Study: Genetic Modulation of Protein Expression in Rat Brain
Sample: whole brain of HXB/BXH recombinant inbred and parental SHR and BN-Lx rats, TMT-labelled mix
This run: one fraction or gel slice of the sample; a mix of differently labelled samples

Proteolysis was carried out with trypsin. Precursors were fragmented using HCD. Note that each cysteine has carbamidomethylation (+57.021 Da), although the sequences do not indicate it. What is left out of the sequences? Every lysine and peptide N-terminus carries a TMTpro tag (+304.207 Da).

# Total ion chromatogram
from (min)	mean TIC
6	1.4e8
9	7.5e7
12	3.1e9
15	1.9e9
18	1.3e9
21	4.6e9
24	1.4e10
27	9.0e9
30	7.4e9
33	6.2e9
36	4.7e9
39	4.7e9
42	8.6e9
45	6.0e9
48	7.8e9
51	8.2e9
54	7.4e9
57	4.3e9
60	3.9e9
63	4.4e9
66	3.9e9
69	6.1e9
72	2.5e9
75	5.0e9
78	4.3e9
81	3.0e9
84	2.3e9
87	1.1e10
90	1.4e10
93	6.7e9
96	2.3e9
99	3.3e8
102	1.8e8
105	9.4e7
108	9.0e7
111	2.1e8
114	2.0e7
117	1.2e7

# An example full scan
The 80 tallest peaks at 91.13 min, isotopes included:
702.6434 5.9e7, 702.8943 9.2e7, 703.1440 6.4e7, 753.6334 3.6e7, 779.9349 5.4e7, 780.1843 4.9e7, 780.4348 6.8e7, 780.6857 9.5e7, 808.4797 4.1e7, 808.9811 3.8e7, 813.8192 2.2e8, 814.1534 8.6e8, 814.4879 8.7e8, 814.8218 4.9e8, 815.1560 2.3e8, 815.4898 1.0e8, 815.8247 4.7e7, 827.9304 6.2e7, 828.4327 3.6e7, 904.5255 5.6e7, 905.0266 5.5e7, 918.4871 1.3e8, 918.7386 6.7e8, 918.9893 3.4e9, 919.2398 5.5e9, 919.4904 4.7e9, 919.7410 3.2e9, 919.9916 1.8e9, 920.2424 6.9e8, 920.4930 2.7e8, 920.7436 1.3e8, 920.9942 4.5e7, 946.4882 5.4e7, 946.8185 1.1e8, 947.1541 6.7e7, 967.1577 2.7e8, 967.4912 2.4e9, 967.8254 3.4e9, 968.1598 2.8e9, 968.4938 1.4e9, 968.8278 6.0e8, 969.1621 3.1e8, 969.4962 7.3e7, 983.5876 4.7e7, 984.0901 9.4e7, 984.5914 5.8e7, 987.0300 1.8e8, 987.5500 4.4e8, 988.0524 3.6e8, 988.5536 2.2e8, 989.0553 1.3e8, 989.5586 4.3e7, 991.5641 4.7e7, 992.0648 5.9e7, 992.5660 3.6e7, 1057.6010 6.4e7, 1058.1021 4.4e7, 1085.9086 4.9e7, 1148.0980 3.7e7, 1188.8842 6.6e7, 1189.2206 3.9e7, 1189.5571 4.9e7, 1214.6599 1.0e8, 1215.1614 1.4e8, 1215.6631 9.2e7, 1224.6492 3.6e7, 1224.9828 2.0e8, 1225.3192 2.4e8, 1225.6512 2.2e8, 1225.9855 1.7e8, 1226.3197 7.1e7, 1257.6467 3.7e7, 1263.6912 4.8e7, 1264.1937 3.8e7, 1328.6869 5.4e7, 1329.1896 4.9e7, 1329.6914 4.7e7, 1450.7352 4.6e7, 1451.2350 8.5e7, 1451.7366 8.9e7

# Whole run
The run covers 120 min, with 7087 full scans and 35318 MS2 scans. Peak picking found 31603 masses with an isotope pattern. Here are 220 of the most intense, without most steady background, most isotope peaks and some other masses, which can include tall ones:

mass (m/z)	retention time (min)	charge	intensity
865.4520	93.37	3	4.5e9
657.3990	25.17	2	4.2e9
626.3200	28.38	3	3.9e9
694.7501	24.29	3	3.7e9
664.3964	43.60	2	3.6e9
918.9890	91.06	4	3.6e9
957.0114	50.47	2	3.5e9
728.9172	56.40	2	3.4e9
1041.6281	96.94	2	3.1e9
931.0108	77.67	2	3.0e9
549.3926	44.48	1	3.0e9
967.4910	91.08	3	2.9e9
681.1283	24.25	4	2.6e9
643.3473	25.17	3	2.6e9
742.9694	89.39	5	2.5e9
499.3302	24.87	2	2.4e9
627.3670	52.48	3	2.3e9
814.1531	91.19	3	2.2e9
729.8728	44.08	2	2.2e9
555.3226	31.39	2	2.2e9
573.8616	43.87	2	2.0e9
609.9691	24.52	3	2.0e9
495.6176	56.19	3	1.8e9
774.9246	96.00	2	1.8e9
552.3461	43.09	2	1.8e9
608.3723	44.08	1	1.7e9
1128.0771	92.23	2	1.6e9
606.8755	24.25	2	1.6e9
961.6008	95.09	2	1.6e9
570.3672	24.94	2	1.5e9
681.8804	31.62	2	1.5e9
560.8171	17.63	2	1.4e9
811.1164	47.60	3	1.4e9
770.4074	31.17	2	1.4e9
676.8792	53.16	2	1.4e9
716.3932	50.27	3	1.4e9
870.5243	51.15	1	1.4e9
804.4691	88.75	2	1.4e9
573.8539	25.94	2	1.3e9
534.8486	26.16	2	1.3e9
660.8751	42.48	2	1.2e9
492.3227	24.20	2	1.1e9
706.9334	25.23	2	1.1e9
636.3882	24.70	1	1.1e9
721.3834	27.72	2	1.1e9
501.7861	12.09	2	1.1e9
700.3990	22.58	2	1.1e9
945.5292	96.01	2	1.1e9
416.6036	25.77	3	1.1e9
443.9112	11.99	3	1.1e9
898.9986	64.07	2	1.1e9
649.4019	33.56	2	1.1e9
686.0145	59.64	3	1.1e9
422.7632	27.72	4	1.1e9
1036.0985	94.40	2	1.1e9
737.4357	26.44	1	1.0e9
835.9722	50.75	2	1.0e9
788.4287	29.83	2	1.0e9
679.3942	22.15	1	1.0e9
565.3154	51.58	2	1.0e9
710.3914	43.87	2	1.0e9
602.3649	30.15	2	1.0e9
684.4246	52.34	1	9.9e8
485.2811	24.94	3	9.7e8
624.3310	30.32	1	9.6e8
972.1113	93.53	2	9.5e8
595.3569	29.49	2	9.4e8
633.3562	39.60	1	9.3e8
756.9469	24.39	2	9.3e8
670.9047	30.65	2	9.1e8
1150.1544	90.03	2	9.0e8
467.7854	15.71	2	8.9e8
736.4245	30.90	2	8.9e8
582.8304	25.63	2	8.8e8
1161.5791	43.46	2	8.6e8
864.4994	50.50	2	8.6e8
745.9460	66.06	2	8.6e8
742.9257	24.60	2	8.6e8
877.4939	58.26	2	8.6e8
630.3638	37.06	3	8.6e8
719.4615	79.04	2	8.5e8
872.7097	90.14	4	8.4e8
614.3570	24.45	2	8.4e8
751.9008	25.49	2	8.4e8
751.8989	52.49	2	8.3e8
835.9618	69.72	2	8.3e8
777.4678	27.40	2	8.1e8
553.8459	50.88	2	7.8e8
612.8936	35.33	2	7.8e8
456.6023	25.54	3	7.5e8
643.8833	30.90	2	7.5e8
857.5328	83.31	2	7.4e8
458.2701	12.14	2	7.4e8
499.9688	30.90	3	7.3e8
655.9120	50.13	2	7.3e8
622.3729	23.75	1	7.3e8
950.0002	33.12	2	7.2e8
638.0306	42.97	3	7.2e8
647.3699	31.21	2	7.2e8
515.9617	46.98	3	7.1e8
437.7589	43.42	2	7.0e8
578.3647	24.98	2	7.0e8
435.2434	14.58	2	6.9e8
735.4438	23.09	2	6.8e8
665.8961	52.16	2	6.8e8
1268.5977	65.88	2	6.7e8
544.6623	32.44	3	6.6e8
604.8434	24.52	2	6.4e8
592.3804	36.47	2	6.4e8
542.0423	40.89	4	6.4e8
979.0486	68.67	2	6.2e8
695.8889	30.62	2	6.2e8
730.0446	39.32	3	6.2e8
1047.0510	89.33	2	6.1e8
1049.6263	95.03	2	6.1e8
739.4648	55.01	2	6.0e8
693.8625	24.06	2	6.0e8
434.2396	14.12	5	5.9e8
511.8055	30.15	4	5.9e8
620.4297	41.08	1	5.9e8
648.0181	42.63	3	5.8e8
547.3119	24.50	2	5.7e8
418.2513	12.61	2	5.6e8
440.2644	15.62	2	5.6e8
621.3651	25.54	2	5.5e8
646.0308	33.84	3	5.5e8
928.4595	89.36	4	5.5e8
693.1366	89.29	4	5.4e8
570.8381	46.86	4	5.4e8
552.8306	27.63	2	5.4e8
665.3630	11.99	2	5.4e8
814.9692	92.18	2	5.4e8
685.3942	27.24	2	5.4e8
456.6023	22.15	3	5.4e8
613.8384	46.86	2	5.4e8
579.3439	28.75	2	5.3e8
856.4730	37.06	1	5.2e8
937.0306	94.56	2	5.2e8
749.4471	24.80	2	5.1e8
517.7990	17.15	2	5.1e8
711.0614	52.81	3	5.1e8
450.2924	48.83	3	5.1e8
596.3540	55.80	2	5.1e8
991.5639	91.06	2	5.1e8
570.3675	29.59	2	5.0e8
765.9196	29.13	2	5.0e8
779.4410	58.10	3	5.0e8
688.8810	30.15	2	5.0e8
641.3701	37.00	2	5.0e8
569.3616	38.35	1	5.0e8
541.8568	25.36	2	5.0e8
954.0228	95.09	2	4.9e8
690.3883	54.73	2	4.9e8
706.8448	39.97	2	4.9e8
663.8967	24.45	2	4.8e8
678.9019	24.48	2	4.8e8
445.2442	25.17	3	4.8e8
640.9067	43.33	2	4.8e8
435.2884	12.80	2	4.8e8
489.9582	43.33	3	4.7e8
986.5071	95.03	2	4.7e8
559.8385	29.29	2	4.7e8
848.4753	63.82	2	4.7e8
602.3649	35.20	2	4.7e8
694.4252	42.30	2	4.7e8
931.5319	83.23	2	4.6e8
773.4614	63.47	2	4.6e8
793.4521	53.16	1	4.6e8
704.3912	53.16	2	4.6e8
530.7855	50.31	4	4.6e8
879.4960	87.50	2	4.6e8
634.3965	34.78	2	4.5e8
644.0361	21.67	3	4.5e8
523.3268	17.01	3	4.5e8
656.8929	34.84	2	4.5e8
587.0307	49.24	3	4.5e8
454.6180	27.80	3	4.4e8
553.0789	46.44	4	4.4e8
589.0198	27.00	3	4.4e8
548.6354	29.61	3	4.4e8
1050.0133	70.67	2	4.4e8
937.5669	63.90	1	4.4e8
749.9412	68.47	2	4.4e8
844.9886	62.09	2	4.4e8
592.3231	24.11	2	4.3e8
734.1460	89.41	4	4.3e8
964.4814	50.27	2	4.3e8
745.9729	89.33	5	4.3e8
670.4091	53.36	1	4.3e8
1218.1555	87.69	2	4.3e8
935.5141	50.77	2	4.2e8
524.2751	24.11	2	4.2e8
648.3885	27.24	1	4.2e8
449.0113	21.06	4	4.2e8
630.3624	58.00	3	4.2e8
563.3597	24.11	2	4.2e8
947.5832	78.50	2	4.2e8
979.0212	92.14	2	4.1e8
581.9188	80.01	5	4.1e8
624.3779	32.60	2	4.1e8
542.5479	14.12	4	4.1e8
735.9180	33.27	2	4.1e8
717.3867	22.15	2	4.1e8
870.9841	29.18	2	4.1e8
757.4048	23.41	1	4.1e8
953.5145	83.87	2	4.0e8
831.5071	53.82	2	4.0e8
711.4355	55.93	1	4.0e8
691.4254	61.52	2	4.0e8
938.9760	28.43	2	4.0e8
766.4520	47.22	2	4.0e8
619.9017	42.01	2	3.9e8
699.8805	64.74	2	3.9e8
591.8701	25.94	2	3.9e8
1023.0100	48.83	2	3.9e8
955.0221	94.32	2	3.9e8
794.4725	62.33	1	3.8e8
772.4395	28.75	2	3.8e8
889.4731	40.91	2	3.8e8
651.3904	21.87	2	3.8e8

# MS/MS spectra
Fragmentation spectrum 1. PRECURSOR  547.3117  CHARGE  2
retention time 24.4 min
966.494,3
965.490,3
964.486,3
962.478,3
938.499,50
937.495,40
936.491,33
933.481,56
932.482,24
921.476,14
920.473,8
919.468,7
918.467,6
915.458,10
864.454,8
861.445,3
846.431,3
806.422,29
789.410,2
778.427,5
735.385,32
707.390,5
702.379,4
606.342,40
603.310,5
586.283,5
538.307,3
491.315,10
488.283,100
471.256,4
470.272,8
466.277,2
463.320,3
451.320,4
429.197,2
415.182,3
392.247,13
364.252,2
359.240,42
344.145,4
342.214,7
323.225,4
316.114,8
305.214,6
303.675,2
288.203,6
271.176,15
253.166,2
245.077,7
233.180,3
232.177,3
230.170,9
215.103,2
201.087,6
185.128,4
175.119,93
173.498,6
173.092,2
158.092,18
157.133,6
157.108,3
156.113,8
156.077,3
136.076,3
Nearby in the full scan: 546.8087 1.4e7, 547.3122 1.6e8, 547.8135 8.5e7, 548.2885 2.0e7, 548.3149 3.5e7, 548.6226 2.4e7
Assigned peaks:
- 488.28: y4
- 175.12: y1
- 359.24: y3
- 606.34: b3
- 735.39: b4
- 806.42: b5
- 158.09: y1-NH3
- 271.18: y2-NH3
- 392.25: b1
- 491.32: b2
- 470.27: y4-H2O
- 316.11: int DEA
- 245.08: int DE
- 342.21: y3-NH3
- 305.21: intact tag
- 157.13: int AL-CO
- 201.09: int EA
- 288.20: y2
- 707.39: a4
- 603.31: y5
- 586.28: y5-NH3
- 778.43: a5
- 471.26: y4-NH3
- 185.13: int AL
- 702.38: y6
- 344.15: int VDE
- 415.18: int VDEA
- 463.32: a2
- 538.31: prec-H2O^2
- 157.11: y1-H2O
- 429.20: int DEAL
- 364.25: a1
- 173.09: int EA-CO
- 215.10: int VD
Leading candidate: SVDEALR, 0.98
Protein: Peroxiredoxin-2 (rCG_51106, A6IY45) (or a close relative)

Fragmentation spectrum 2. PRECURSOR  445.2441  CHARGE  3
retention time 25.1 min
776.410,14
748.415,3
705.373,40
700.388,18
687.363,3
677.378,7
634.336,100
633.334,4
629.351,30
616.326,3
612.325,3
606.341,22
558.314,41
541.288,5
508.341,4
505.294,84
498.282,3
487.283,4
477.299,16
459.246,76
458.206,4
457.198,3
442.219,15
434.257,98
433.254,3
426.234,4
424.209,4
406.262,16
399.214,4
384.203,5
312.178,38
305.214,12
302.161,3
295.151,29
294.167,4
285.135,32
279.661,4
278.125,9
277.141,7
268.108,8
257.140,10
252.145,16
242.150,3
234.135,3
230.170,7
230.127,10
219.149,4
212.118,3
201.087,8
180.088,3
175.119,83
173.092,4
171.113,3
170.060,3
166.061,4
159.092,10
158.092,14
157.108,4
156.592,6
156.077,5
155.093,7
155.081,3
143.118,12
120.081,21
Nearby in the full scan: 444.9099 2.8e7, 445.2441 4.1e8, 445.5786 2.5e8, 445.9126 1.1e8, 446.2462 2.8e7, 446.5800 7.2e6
Assigned peaks:
- 634.34: b3
- 434.26: b1
- 505.29: b2
- 175.12: y1
- 459.25: y3
- 558.31: y4
- 705.37: b4
- 312.18: y2
- 285.14: int FH
- 629.35: y5
- 295.15: y2-NH3
- 606.34: a3
- 120.08: Imm-F
- 700.39: y6
- 406.26: a1
- 477.30: a2
- 442.22: y3-NH3
- 776.41: b5
- 158.09: y1-NH3
- 143.12: int AV-CO
- 305.21: intact tag
- 257.14: int FH-CO
- 230.13: y3^2
- 201.09: int AE
- 677.38: a4
- 156.59: y2^2
- 384.20: int VFH
- 541.29: y4-NH3
- 487.28: b2-H2O
- 294.17: y2-H2O
- 279.66: y4^2
- 157.11: y1-H2O
- 173.09: int AE-CO
- 616.33: b3-H2O
- 242.15: int AAV
- 612.33: y5-NH3
- 687.36: b4-H2O
- 234.14: y6^3
- 171.11: int AV
- 748.42: a5
Leading candidate: EAEAAVFHR, 0.99
Protein: Pyruvate kinase PKM (Pkm, P11980)

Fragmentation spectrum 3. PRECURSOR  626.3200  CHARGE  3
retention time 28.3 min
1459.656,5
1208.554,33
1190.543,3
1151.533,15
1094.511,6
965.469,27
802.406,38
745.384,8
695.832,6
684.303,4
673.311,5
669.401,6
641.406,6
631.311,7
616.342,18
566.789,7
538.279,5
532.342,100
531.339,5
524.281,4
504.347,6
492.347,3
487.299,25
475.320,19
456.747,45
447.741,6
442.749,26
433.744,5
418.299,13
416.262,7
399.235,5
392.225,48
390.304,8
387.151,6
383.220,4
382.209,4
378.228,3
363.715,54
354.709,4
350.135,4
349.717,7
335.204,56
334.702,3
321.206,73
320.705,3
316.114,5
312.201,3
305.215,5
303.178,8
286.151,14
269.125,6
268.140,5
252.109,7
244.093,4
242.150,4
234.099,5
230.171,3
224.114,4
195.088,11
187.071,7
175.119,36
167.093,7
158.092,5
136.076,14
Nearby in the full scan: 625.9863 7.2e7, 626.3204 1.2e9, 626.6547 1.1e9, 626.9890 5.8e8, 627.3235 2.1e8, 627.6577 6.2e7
Assigned peaks:
- 532.34: b3
- 335.20: b4^2
- 363.72: b5^2
- 392.23: b6^2
- 456.75: b7^2
- 802.41: y7
- 175.12: y1
- 1208.55: y11
- 965.47: y8
- 487.30: y4
- 475.32: b2
- 616.34: y5
- 1151.53: y10
- 286.15: y2-NH3
- 136.08: Imm-Y
- 418.30: b1
- 195.09: int GH
- 390.30: a1
- 303.18: y2
- 745.38: y6
- 187.07: int GE
- 252.11: int GGH
- 416.26: y3
- 167.09: int GH-CO
- 631.31: b10^2
- 566.79: b9^2
- 504.35: a3
- 641.41: a4
- 447.74: b7-H2O^2
- 669.40: b4
- 695.83: b11^2
- 1094.51: y9
- 387.15: int GEEA
- 538.28: b8^2
- 305.22: intact tag
- 1459.66: y14
- 399.24: y3-NH3
- 316.11: int GEE
- 158.09: y1-NH3
- 673.31: y12^2
- 383.22: b6-H2O^2
- 244.09: int GGE
- 242.15: int LQ
- 350.14: int GEY
- 354.71: b5-H2O^2
- 1190.54: y11-H2O
Leading candidate: IGGHGGEYGEEALQR, 0.99
Protein: Hemoglobin subunit alpha-1/2 (Hba1, P01946) (or a close relative)

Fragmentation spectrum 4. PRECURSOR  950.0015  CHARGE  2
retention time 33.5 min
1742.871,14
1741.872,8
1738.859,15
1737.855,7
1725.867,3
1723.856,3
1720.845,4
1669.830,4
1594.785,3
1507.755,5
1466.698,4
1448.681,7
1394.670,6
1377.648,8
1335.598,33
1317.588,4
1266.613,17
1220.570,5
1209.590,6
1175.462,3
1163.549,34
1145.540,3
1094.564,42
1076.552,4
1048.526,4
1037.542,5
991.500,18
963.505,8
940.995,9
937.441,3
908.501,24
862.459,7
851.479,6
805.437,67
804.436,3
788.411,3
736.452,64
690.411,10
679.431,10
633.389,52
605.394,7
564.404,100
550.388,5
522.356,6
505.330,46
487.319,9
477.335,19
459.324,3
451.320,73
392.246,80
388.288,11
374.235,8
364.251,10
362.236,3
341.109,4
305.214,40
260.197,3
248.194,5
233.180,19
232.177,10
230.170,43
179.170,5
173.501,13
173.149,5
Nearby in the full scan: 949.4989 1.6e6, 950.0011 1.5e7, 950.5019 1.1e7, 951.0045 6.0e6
Assigned peaks:
- 564.40: y2
- 392.25: b1
- 451.32: y1
- 805.44: b5
- 736.45: y4
- 633.39: b3
- 505.33: b2
- 1094.56: y8
- 305.21: intact tag
- 1163.55: b9
- 1335.60: b11
- 908.50: y6
- 477.34: a2
- 991.50: b7
- 1266.61: y10
- 690.41: b4
- 679.43: y3
- 364.25: a1
- 941.00: prec-H2O^2
- 487.32: b2-H2O
- 963.51: a7
- 1377.65: y11-NH3
- 1448.68: b12
- 605.39: a3
- 862.46: b6
- 1394.67: y11
- 1209.59: y9
- 851.48: y5
- 1507.76: y12
- 1037.54: y7
- 1220.57: b10
- 1076.55: y8-H2O
- 1317.59: b11-H2O
- 1048.53: b8
- 788.41: b5-NH3
- 1145.54: b9-H2O
Leading candidate: SIQGDGEGDGDLK, 0.99
Protein: Beta-soluble NSF attachment protein (Napb, P85969)

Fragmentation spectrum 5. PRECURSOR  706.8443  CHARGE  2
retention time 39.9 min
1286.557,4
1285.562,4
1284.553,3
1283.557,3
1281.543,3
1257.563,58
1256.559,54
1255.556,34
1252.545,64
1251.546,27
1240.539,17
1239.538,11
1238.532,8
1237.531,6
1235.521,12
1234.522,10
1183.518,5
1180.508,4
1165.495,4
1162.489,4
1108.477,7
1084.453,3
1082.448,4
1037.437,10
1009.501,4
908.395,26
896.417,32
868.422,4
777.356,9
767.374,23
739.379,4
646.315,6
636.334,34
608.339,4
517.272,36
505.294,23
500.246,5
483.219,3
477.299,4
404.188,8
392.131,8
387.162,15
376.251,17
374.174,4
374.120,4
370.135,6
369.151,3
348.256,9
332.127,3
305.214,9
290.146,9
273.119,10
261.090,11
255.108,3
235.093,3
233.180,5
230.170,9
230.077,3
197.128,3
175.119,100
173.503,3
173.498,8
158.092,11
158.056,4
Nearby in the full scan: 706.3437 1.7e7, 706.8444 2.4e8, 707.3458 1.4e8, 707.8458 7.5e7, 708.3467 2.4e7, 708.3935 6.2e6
Assigned peaks:
- 175.12: y1
- 517.27: y4
- 636.33: b3
- 896.42: b5
- 908.40: y7
- 767.37: b4
- 505.29: b2
- 376.25: b1
- 387.16: y3-NH3
- 158.09: y1-NH3
- 261.09: int EM
- 1037.44: y8
- 273.12: y2-NH3
- 290.15: y2
- 777.36: y6
- 305.21: intact tag
- 348.26: a1
- 392.13: int EMM
- 404.19: y3
- 646.32: y5
- 500.25: y4-NH3
- 374.12: int EMM-H2O
- 374.17: int MEL
- 1009.50: b6
- 477.30: a2
- 608.34: a3
- 868.42: a5
- 739.38: a4
- 230.08: int ND
Leading candidate: AEMMELNDR, 0.99
Protein: Glial fibrillary acidic protein (Gfap, P47819)

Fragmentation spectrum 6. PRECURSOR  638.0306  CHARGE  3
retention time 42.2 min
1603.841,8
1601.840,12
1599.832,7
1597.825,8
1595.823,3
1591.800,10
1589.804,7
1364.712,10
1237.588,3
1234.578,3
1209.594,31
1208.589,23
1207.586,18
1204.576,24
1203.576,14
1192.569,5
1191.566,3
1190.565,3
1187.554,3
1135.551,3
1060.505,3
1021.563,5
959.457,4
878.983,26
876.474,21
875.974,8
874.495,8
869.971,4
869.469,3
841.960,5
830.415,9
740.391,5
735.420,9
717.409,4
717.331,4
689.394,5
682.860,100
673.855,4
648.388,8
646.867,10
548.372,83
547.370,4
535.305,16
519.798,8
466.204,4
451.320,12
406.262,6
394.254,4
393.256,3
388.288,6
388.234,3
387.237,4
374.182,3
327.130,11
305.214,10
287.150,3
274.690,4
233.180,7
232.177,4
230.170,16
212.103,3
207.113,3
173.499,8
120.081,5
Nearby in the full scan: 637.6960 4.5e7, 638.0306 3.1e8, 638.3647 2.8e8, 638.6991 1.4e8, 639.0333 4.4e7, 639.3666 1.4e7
Assigned peaks:
- 682.86: b9^2
- 548.37: y2
- 535.31: b2
- 451.32: y1
- 327.13: int PND
- 305.21: intact tag
- 1364.71: b9
- 735.42: b4
- 519.80: b6^2
- 648.39: b3
- 874.50: y5
- 406.26: b1
- 120.08: Imm-F
- 1021.56: b6-NH3
- 689.39: y9^2
- 673.86: b9-H2O^2
- 274.69: y2^2
- 717.41: b4-H2O
- 212.10: int PN
Leading candidate: TEISFRPNDPK, 0.99
Protein: Sodium/potassium-transporting ATPase subunit beta-1 (Atp1b1, P07340)

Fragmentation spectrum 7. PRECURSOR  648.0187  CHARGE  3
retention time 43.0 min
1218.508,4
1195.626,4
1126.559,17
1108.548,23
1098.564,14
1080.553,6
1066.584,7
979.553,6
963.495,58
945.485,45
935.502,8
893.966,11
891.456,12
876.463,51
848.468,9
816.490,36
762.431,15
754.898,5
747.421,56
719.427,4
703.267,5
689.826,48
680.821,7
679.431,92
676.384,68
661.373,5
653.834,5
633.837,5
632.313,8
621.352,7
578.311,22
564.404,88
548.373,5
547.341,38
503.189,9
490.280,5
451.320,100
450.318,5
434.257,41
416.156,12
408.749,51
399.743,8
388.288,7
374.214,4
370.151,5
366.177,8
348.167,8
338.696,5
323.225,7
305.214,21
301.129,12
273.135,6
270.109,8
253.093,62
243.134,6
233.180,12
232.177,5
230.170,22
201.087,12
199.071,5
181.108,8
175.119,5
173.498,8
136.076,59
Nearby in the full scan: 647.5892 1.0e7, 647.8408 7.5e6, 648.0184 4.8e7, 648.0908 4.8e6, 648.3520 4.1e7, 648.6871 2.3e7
Assigned peaks:
- 451.32: y1
- 679.43: y3
- 564.40: y2
- 676.38: b3
- 253.09: int HD
- 136.08: Imm-Y
- 963.50: b6
- 747.42: b4
- 408.75: y4^2
- 876.46: b5
- 689.83: b9^2
- 945.49: b6-H2O
- 434.26: b1
- 547.34: b2
- 816.49: y4
- 1108.55: b7-H2O
- 305.21: intact tag
- 1126.56: b7
- 1098.56: a7
- 201.09: int EA
- 301.13: int YH
- 416.16: int YHD
- 848.47: a5
- 503.19: int SYHD
- 399.74: y4-H2O^2
- 632.31: b8^2
- 366.18: int HDI
- 935.50: a6
- 1066.58: y6
- 680.82: b9-H2O^2
- 979.55: y5
- 243.13: int LE
- 273.14: int YH-CO
- 633.84: y8^2
- 490.28: y5^2
- 754.90: y10^2
- 719.43: a4
- 1195.63: y7
Leading candidate: ELEAESYHDIK, 0.99
Protein: Spectrin beta chain (Sptbn1, A6JQC5)

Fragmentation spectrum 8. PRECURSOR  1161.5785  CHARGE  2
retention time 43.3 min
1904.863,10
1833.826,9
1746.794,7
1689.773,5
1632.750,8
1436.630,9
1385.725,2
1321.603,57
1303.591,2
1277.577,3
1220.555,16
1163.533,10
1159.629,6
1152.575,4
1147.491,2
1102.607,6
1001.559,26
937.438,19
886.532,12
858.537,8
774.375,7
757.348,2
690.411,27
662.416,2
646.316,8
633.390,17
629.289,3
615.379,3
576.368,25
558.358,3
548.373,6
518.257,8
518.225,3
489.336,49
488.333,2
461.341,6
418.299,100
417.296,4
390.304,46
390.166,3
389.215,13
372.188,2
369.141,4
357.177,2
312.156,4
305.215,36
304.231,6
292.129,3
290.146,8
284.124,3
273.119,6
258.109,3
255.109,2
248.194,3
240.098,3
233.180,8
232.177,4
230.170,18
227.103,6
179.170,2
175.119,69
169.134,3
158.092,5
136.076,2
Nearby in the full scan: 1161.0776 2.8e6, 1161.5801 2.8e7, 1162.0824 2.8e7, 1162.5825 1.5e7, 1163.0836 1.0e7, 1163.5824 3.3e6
Assigned peaks:
- 418.30: b1
- 175.12: y1
- 1321.60: y11
- 489.34: b2
- 390.30: a1
- 305.22: intact tag
- 690.41: b5
- 1001.56: b8
- 576.37: b3
- 937.44: y7
- 633.39: b4
- 1220.56: y10
- 389.22: y3
- 886.53: b7
- 1904.86: y18
- 1163.53: y9
- 1833.83: y17
- 1436.63: y12
- 646.32: y5
- 1632.75: y14
- 858.54: a7
- 290.15: y2
- 518.26: y4
- 1746.79: y16
- 774.38: y6
- 273.12: y2-NH3
- 1102.61: b9
- 548.37: a3
- 227.10: int PE
- 461.34: a2
- 1159.63: b10
- 158.09: y1-NH3
- 1689.77: y15
- 1152.58: prec-H2O^2
- 312.16: int PVD
- 558.36: b3-H2O
- 240.10: int QE-H2O
- 615.38: b4-H2O
- 390.17: int PEY
- 284.12: int GPE
- 629.29: y5-NH3
- 258.11: int QE
- 292.13: int YQ
- 518.23: int PEYQ
- 1385.73: b12
- 357.18: int QEV
- 372.19: y3-NH3
- 662.42: a5
- 1303.59: y11-H2O
- 136.08: Imm-Y
- 757.35: y6-NH3
Leading candidate: LASGGPVDTGPEYQQEVDR, 0.99
Protein: ATP synthase peripheral stalk subunit F6, mitochondrial (Atp5pf, P21571)

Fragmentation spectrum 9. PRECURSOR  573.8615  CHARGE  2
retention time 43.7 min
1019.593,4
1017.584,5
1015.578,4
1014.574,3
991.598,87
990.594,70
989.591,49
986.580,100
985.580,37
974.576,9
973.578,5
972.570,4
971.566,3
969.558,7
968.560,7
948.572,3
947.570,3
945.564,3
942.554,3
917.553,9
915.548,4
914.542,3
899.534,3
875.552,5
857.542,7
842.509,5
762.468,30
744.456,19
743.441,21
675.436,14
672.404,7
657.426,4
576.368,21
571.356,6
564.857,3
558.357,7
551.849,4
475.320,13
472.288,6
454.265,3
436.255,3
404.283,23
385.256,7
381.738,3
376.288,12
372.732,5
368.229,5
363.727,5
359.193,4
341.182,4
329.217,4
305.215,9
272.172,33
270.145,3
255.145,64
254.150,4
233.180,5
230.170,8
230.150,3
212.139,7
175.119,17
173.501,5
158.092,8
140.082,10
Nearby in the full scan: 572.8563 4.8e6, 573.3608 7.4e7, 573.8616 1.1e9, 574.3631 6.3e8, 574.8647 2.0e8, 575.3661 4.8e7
Assigned peaks:
- 255.15: y2-NH3
- 272.17: y2
- 762.47: b5
- 404.28: b1
- 576.37: b3
- 743.44: y7
- 744.46: b5-H2O
- 175.12: y1
- 675.44: b4
- 475.32: b2
- 376.29: a1
- 305.22: intact tag
- 158.09: y1-NH3
- 558.36: b3-H2O
- 672.40: y6
- 385.26: y3
- 857.54: b6-H2O
- 472.29: y4
- 571.36: y5
- 368.23: y3-NH3
- 875.55: b6
- 657.43: b4-H2O
- 359.19: int ATVS
- 564.86: prec-H2O^2
Leading candidate: VATVSLPR, 0.99
Protein: Trypsin (P00761, Sus scrofa), a common contaminant

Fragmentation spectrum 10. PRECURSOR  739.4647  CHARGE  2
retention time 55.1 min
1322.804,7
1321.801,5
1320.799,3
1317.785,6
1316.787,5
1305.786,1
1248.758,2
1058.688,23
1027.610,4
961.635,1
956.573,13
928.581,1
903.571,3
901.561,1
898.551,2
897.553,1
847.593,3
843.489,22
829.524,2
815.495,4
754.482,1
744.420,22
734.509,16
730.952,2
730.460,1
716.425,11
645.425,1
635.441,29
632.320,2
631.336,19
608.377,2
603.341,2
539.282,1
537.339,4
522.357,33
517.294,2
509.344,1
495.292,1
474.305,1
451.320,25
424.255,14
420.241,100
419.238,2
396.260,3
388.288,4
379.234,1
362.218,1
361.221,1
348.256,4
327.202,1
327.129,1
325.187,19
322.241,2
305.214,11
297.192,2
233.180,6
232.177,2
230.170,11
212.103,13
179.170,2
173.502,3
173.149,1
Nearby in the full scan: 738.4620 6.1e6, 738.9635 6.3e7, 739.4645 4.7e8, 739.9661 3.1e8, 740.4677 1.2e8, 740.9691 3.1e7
Assigned peaks:
- 420.24: b1
- 522.36: y2
- 635.44: y3
- 451.32: y1
- 1058.69: y7
- 843.49: b5
- 744.42: b4
- 325.19: int PNI
- 631.34: b3
- 734.51: y4
- 424.26: int PNIV
- 956.57: b6
- 212.10: int PN
- 716.43: a4
- 305.21: intact tag
- 1027.61: b7
- 537.34: int PNIVI
- 815.50: a5
- 847.59: y5
- 730.95: prec-NH3^2
- 603.34: a3
- 608.38: int PNIVIA
- 517.29: b2
- 961.64: y6
- 730.46: prec-H2O^2
- 327.20: int NIV
- 928.58: a6
Leading candidate: DPNIVIAK, 0.99
Protein: Protein disulfide-isomerase A3 (Pdia3, P11598)

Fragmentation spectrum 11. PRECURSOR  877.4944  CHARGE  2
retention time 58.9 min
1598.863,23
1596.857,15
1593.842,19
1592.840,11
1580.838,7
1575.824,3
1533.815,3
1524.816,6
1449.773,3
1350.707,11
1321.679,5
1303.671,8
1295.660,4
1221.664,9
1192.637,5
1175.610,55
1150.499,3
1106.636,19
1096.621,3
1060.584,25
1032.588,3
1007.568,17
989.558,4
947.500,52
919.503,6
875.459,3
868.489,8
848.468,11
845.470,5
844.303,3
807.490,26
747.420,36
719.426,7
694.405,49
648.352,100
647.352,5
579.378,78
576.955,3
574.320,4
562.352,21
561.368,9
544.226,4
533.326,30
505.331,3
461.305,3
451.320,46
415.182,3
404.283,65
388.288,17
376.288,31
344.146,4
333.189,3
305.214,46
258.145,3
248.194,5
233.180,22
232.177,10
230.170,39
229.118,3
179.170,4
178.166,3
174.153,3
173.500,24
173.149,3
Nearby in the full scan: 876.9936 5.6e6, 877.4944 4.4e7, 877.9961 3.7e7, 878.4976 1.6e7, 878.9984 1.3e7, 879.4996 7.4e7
Assigned peaks:
- 648.35: b3
- 579.38: y2
- 404.28: b1
- 1175.61: b8
- 947.50: b6
- 694.41: y3
- 305.21: intact tag
- 451.32: y1
- 747.42: b4
- 376.29: a1
- 533.33: b2
- 807.49: y4
- 1060.58: b7
- 562.35: y2-NH3
- 1106.64: y7
- 1007.57: y6
- 1350.71: y9
- 561.37: y2-H2O
- 1221.66: y8
- 868.49: prec-H2O^2
- 1303.67: b9
- 719.43: a4
- 919.50: a6
- 989.56: y6-H2O
- 344.15: int EDV
- 1032.59: a7
- 505.33: a2
- 229.12: int VE
- 415.18: int DVEA
Leading candidate: VEDVEALDQK, 0.99
Protein: Glycogen phosphorylase, brain form (Pygb, P53534)

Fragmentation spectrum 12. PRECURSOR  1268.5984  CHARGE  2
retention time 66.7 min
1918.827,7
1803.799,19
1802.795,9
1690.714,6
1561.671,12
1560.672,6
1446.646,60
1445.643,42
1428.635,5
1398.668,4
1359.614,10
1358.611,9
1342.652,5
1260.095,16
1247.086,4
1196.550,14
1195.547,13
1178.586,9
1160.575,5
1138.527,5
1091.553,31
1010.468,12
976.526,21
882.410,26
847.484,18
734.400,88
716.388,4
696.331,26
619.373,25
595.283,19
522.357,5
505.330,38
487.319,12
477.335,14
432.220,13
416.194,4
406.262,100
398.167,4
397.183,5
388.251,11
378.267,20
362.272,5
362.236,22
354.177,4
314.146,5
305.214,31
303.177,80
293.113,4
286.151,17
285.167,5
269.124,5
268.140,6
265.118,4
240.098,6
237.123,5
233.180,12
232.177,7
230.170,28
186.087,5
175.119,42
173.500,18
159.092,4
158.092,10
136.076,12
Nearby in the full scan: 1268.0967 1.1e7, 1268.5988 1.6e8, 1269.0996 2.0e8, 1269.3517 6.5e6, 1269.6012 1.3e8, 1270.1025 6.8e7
Assigned peaks:
- 406.26: b1
- 734.40: b4
- 303.18: y2
- 1446.65: y11+i
- 175.12: y1
- 1445.64: y11
- 505.33: b2
- 305.21: intact tag
- 1091.55: b7
- 882.41: y6
- 696.33: y5
- 619.37: b3
- 976.53: b6
- 378.27: a1
- 595.28: y4
- 847.48: b5
- 286.15: y2-NH3
- 1260.10: prec-NH3^2
- 1196.55: y9+i
- 477.34: a2
- 1195.55: y9
- 432.22: y3
- 1010.47: y7
- 136.08: Imm-Y
- 487.32: b2-H2O
- 158.09: y1-NH3
- 1359.61: y10+i
- 1178.59: b8
- 1358.61: y10
- 1802.80: y14
- 1560.67: y12
- 285.17: y2-H2O
- 1138.53: y8
- 1160.58: b8-H2O
- 186.09: int GQ
- 314.15: int GQQ
- 237.12: int TY-CO
- 416.19: int QWT
- 265.12: int TY
- 293.11: int YE
- 1398.67: b10
- 159.09: Imm-W
- 716.39: b4-H2O
Leading candidate: TVNDLEDSYGQQWTYEQR, 0.99
Protein: Sodium/potassium-transporting ATPase subunit alpha-3 (Atp1a3, P06687)

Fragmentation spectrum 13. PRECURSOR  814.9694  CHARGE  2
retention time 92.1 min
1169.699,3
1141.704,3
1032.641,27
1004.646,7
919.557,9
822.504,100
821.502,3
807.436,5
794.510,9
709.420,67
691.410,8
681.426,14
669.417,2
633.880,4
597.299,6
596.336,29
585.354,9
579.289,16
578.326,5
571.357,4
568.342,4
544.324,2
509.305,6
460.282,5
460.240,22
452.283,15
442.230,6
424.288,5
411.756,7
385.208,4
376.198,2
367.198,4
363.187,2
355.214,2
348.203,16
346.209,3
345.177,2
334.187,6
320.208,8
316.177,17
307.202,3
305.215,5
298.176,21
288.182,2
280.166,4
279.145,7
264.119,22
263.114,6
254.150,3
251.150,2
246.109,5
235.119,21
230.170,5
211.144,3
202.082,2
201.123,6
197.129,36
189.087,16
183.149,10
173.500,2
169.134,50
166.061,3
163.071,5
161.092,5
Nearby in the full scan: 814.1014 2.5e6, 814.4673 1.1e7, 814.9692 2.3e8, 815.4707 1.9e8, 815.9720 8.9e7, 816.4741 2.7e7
Assigned peaks:
- 822.50: b5
- 709.42: b4
- 169.13: int PV-CO
- 197.13: int PV
- 596.34: b3
- 1032.64: b7
- 264.12: y3
- 460.24: y5
- 298.18: int PVT
- 235.12: int HP
- 189.09: int TS
- 579.29: y6-H2O
- 348.20: int PIH
- 452.28: b1
- 681.43: a4
- 183.15: int LP-CO
- 585.35: b8^2
- 919.56: b6
- 794.51: a5
- 691.41: b4-H2O
- 1004.65: a7
- 201.12: int SL
- 442.23: y5-H2O
- 597.30: y6
- 334.19: int HPV
- 509.31: b2
- 246.11: y3-H2O
- 305.22: intact tag
- 163.07: y2
- 424.29: a1
- 807.44: y8
- 161.09: int TS-CO
- 578.33: b3-H2O
- 280.17: int PVT-H2O
- 385.21: int PVTS
- 568.34: a3
- 633.88: b9^2
- 211.14: int LP
- 1169.70: b8
- 1141.70: a8
- 345.18: y4-H2O
- 544.32: int PIHPV
- 251.15: int IH
- 363.19: y4
Leading candidate: FGSLLPIHPVTSG, 0.99
Protein: Serine/threonine-protein phosphatase 2A activator (Ptpa, F7FF51)

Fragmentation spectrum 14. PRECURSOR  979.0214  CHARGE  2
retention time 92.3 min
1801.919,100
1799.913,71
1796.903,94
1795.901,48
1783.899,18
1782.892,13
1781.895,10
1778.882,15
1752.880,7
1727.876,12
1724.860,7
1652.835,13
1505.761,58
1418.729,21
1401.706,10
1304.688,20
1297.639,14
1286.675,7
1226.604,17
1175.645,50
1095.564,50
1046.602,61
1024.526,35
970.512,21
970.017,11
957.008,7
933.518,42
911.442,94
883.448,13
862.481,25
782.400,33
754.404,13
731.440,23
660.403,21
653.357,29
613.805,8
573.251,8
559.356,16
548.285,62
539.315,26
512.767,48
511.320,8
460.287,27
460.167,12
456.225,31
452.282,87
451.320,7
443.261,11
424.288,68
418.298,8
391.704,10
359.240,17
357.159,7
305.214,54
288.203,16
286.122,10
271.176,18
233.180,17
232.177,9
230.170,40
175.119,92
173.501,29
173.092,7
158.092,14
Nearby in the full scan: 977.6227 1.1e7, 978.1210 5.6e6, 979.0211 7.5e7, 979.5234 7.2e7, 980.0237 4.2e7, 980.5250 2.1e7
Assigned peaks:
- 911.44: b5
- 175.12: y1
- 452.28: b1
- 424.29: a1
- 1046.60: y10
- 1505.76: y14
- 305.21: intact tag
- 1095.56: b7
- 1175.65: y11
- 933.52: y9
- 1024.53: b6
- 782.40: b4
- 653.36: b3
- 460.29: y4
- 539.32: b2
- 862.48: y8
- 731.44: y7
- 660.40: y6
- 970.51: prec-NH3^2
- 1418.73: y13
- 1304.69: y12
- 271.18: y2-NH3
- 359.24: y3
- 1226.60: b8
- 288.20: y2
- 559.36: y5
- 158.09: y1-NH3
- 1297.64: b9
- 754.40: a4
- 883.45: a5
- 460.17: int SNEE
- 443.26: y4-NH3
- 970.02: prec-H2O^2
- 1401.71: y13-NH3
- 511.32: a2
- 1286.68: y12-H2O
- 173.09: int AT
Leading candidate: FSNEEIAMATVTALR, 0.99
Protein: Fructose-bisphosphate aldolase A (Aldoa, P05065)

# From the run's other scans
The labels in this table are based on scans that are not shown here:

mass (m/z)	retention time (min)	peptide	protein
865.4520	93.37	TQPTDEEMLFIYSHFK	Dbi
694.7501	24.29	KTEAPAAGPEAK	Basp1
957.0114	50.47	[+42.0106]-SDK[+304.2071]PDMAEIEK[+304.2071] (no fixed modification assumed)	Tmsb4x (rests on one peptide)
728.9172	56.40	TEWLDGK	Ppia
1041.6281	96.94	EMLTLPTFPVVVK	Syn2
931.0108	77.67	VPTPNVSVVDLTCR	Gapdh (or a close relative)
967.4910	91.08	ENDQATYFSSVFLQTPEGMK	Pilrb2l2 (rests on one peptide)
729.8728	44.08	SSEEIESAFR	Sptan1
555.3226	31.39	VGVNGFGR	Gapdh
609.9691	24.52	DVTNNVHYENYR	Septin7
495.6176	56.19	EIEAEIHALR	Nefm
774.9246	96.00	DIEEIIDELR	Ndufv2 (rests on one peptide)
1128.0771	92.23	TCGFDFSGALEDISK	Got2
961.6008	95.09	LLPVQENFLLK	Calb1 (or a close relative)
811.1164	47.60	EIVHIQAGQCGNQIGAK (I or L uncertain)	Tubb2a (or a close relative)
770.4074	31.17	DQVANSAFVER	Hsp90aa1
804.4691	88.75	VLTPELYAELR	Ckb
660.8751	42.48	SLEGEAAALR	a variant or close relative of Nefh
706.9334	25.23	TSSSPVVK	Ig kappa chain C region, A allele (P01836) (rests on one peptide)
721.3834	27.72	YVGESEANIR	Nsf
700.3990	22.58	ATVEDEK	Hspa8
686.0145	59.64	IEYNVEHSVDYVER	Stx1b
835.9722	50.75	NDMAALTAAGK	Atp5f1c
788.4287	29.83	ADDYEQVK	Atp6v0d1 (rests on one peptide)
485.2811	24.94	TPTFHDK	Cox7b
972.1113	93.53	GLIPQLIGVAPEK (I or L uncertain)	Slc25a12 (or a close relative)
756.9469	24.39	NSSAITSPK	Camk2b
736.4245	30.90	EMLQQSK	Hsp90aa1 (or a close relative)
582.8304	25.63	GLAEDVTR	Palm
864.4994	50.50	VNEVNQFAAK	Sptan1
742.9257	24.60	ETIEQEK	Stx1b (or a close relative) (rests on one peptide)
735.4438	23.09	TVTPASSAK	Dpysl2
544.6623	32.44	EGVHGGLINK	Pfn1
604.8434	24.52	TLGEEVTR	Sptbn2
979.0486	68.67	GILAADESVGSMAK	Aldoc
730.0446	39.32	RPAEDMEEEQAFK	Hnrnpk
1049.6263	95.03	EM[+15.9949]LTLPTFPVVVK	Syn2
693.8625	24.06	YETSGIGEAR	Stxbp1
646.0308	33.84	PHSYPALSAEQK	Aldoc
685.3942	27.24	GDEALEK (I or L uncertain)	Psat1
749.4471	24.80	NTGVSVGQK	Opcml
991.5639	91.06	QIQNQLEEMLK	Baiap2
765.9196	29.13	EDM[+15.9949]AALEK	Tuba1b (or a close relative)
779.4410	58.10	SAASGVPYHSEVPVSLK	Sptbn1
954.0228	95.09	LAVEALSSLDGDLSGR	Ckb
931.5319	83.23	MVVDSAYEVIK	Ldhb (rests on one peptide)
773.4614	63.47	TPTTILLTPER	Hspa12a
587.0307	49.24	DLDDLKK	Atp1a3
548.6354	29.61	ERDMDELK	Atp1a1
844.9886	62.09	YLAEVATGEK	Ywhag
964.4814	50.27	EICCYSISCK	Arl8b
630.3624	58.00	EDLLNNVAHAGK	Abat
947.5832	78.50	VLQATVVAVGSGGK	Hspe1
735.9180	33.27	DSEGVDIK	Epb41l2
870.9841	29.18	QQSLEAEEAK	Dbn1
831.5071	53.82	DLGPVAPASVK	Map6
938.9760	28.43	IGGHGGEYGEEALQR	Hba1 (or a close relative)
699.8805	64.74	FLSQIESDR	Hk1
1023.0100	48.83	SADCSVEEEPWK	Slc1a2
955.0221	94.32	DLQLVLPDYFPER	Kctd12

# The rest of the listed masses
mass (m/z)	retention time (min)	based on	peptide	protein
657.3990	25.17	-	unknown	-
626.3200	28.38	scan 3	IGGHGGEYGEEALQR	Hba1 (or a close relative)
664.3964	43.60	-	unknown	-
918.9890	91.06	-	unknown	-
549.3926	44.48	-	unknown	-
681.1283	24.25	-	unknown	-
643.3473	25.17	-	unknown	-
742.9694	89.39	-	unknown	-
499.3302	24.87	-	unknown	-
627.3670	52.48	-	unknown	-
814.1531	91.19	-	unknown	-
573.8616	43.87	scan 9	VATVSLPR	Trypsin (P00761) of Sus scrofa, a contaminant
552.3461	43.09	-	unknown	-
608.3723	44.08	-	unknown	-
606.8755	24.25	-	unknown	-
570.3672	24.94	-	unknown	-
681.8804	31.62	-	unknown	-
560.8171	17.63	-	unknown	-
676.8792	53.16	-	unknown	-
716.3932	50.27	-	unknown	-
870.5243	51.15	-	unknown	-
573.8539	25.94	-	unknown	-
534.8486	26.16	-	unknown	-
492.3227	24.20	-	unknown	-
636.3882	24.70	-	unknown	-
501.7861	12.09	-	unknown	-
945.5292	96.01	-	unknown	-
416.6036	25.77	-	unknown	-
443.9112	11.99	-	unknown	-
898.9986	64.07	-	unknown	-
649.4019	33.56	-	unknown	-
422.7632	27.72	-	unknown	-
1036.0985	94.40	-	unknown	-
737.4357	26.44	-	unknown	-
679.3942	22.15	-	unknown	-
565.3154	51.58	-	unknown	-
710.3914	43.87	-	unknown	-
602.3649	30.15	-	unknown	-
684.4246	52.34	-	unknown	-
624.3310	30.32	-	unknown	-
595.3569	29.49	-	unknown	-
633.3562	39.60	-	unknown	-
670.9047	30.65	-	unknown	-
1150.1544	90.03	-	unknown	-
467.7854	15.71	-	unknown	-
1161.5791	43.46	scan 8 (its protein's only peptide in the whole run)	LASGGPVDTGPEYQQEVDR	Atp5pf (rests on one peptide)
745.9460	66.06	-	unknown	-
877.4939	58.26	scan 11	VEDVEALDQK	Pygb
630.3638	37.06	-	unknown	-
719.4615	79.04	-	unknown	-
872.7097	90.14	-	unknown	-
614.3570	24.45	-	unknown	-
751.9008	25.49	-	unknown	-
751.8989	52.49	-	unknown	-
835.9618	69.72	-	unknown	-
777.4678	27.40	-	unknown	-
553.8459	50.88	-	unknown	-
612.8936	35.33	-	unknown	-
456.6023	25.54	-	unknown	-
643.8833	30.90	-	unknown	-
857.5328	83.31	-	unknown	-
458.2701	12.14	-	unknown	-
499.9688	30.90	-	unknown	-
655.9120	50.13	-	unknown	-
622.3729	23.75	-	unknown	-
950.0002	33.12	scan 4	SIQGDGEGDGDLK	Napb
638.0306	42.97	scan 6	TEISFRPNDPK	Atp1b1
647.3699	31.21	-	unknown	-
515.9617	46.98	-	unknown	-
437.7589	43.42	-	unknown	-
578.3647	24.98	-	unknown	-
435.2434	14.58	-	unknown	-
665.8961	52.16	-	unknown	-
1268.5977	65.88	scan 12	TVNDLEDSYGQQWTYEQR	Atp1a3
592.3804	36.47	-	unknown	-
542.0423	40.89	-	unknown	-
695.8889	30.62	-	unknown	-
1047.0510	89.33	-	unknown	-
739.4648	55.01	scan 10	DPNIVIAK	Pdia3
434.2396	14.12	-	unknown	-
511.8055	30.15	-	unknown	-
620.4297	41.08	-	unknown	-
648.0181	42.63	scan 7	ELEAESYHDIK	Sptbn1
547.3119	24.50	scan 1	SVDEALR	Peroxiredoxin-2 (A6IY45) (or a close relative)
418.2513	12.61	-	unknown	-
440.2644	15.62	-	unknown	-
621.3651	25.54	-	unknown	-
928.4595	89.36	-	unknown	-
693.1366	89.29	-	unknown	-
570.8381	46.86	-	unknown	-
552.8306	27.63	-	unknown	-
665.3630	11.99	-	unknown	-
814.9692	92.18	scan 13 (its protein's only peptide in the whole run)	FGSLLPIHPVTSG	Ptpa (rests on one peptide)
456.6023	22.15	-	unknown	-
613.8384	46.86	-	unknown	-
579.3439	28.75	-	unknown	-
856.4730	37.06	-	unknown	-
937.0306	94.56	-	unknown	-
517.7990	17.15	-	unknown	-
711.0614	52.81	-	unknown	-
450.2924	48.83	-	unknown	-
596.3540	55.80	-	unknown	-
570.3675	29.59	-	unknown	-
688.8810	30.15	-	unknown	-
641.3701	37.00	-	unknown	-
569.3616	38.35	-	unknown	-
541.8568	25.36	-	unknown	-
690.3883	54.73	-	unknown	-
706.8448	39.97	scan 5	AEMMELNDR	Gfap
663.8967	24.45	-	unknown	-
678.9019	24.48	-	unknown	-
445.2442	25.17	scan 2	EAEAAVFHR	Pkm
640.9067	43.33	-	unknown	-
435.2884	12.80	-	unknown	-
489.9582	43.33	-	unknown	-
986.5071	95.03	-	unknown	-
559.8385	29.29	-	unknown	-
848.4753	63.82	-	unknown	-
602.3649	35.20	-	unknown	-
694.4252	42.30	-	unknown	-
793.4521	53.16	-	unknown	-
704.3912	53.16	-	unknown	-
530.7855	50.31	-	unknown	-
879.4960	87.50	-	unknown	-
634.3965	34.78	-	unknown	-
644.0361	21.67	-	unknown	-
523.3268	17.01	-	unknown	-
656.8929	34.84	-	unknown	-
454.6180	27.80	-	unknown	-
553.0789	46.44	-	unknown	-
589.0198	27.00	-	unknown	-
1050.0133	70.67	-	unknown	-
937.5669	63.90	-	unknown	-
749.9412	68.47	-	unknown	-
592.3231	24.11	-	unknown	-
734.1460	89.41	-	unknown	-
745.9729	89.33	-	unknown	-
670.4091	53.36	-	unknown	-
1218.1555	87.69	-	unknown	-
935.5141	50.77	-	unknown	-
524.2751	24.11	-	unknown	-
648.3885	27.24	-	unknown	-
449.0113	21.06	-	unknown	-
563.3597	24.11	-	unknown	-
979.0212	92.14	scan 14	FSNEEIAMATVTALR	Aldoa
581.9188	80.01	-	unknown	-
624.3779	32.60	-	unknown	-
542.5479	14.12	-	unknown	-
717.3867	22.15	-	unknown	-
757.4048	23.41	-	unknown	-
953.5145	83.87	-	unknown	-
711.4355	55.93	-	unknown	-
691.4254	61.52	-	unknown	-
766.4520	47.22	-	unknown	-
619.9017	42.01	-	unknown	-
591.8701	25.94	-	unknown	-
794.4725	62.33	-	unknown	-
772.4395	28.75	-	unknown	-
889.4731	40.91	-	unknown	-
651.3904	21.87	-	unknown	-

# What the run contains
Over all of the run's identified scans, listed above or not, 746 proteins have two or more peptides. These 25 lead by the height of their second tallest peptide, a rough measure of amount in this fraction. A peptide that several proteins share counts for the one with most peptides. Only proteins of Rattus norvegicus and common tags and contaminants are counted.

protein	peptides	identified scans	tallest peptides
Glyceraldehyde-3-phosphate dehydrogenase (Gapdh, P04797)	6	33	3.0e9 2.2e9 4.2e8
Heat shock cognate 71 kDa protein (Hspa8, P63018)	5	22	3.9e9 1.1e9 2.8e7
Heat shock protein HSP 90-alpha (Hsp90aa1, P82995)	7	25	1.4e9 8.9e8 3.3e8
Spectrin alpha chain, non-erythrocytic 1 (Sptan1, P16086)	15	79	2.2e9 8.6e8 4.8e8
Fructose-bisphosphate aldolase C (Aldoc, P09117)	5	69	6.2e8 5.5e8 3.2e8
Spectrin beta chain (Sptbn1, A6JQC5)	13	39	5.8e8 5.0e8 1.1e8
Creatine kinase B-type (Ckb, P07335)	6	25	1.4e9 4.9e8 3.2e8
Pyruvate kinase PKM (Pkm, P11980)	7	31	6.2e9 4.8e8 1.8e8
Tubulin alpha-1B chain (Tuba1b, Q6P9V9) (or a close relative)	8	16	5.0e8 4.8e8 2.9e7
Sodium/potassium-transporting ATPase subunit alpha-3 (Atp1a3, P06687)	6	23	6.7e8 4.5e8 2.0e7
14-3-3 protein gamma (Ywhag, P61983)	4	13	4.4e8 4.4e8 8.5e6
Heat shock 70 kDa protein 12A (Hspa12a, A0A8I6A691)	5	16	4.6e8 3.7e8 4.6e7
Syntaxin-binding protein 1 (Stxbp1, P61765)	5	12	6.0e8 3.3e8 1.5e8
Dihydropyrimidinase-related protein 2 (Dpysl2, P47942)	8	22	6.8e8 3.2e8 1.1e8
Microtubule-associated protein 6 (Map6, Q63560)	5	18	4.0e8 3.1e8 2.5e7
Aspartate aminotransferase, mitochondrial (Got2, P00507)	6	16	1.6e9 2.8e8 1.0e8
Tubulin beta chain (Tubb4a, A6KQR9)	2	14	1.6e9 2.8e8
Syntaxin-1B (Stx1b, P61265)	4	30	1.1e9 2.6e8 1.1e8
Pyruvate carboxylase, mitochondrial (Pc, P52873)	2	8	2.4e8 2.4e8
Neurofilament medium polypeptide (Nefm, P12839)	6	50	1.8e9 2.3e8 1.9e8
Unconventional myosin-Va (Myo5a, Q9QYF3)	7	20	3.1e8 2.1e8 7.7e7
Triosephosphate isomerase (Tpi1, P48500)	3	8	2.3e8 2.1e8 0
Neurofilament heavy polypeptide (Nefh, P16884)	4	9	1.2e9 2.0e8 3.9e7
Calcium-dependent secretion activator 1 (Cadps, Q62717)	3	9	3.1e8 2.0e8 3.5e7
4-aminobutyrate aminotransferase, mitochondrial (Abat, P50554)	2	9	4.2e8 2.0e8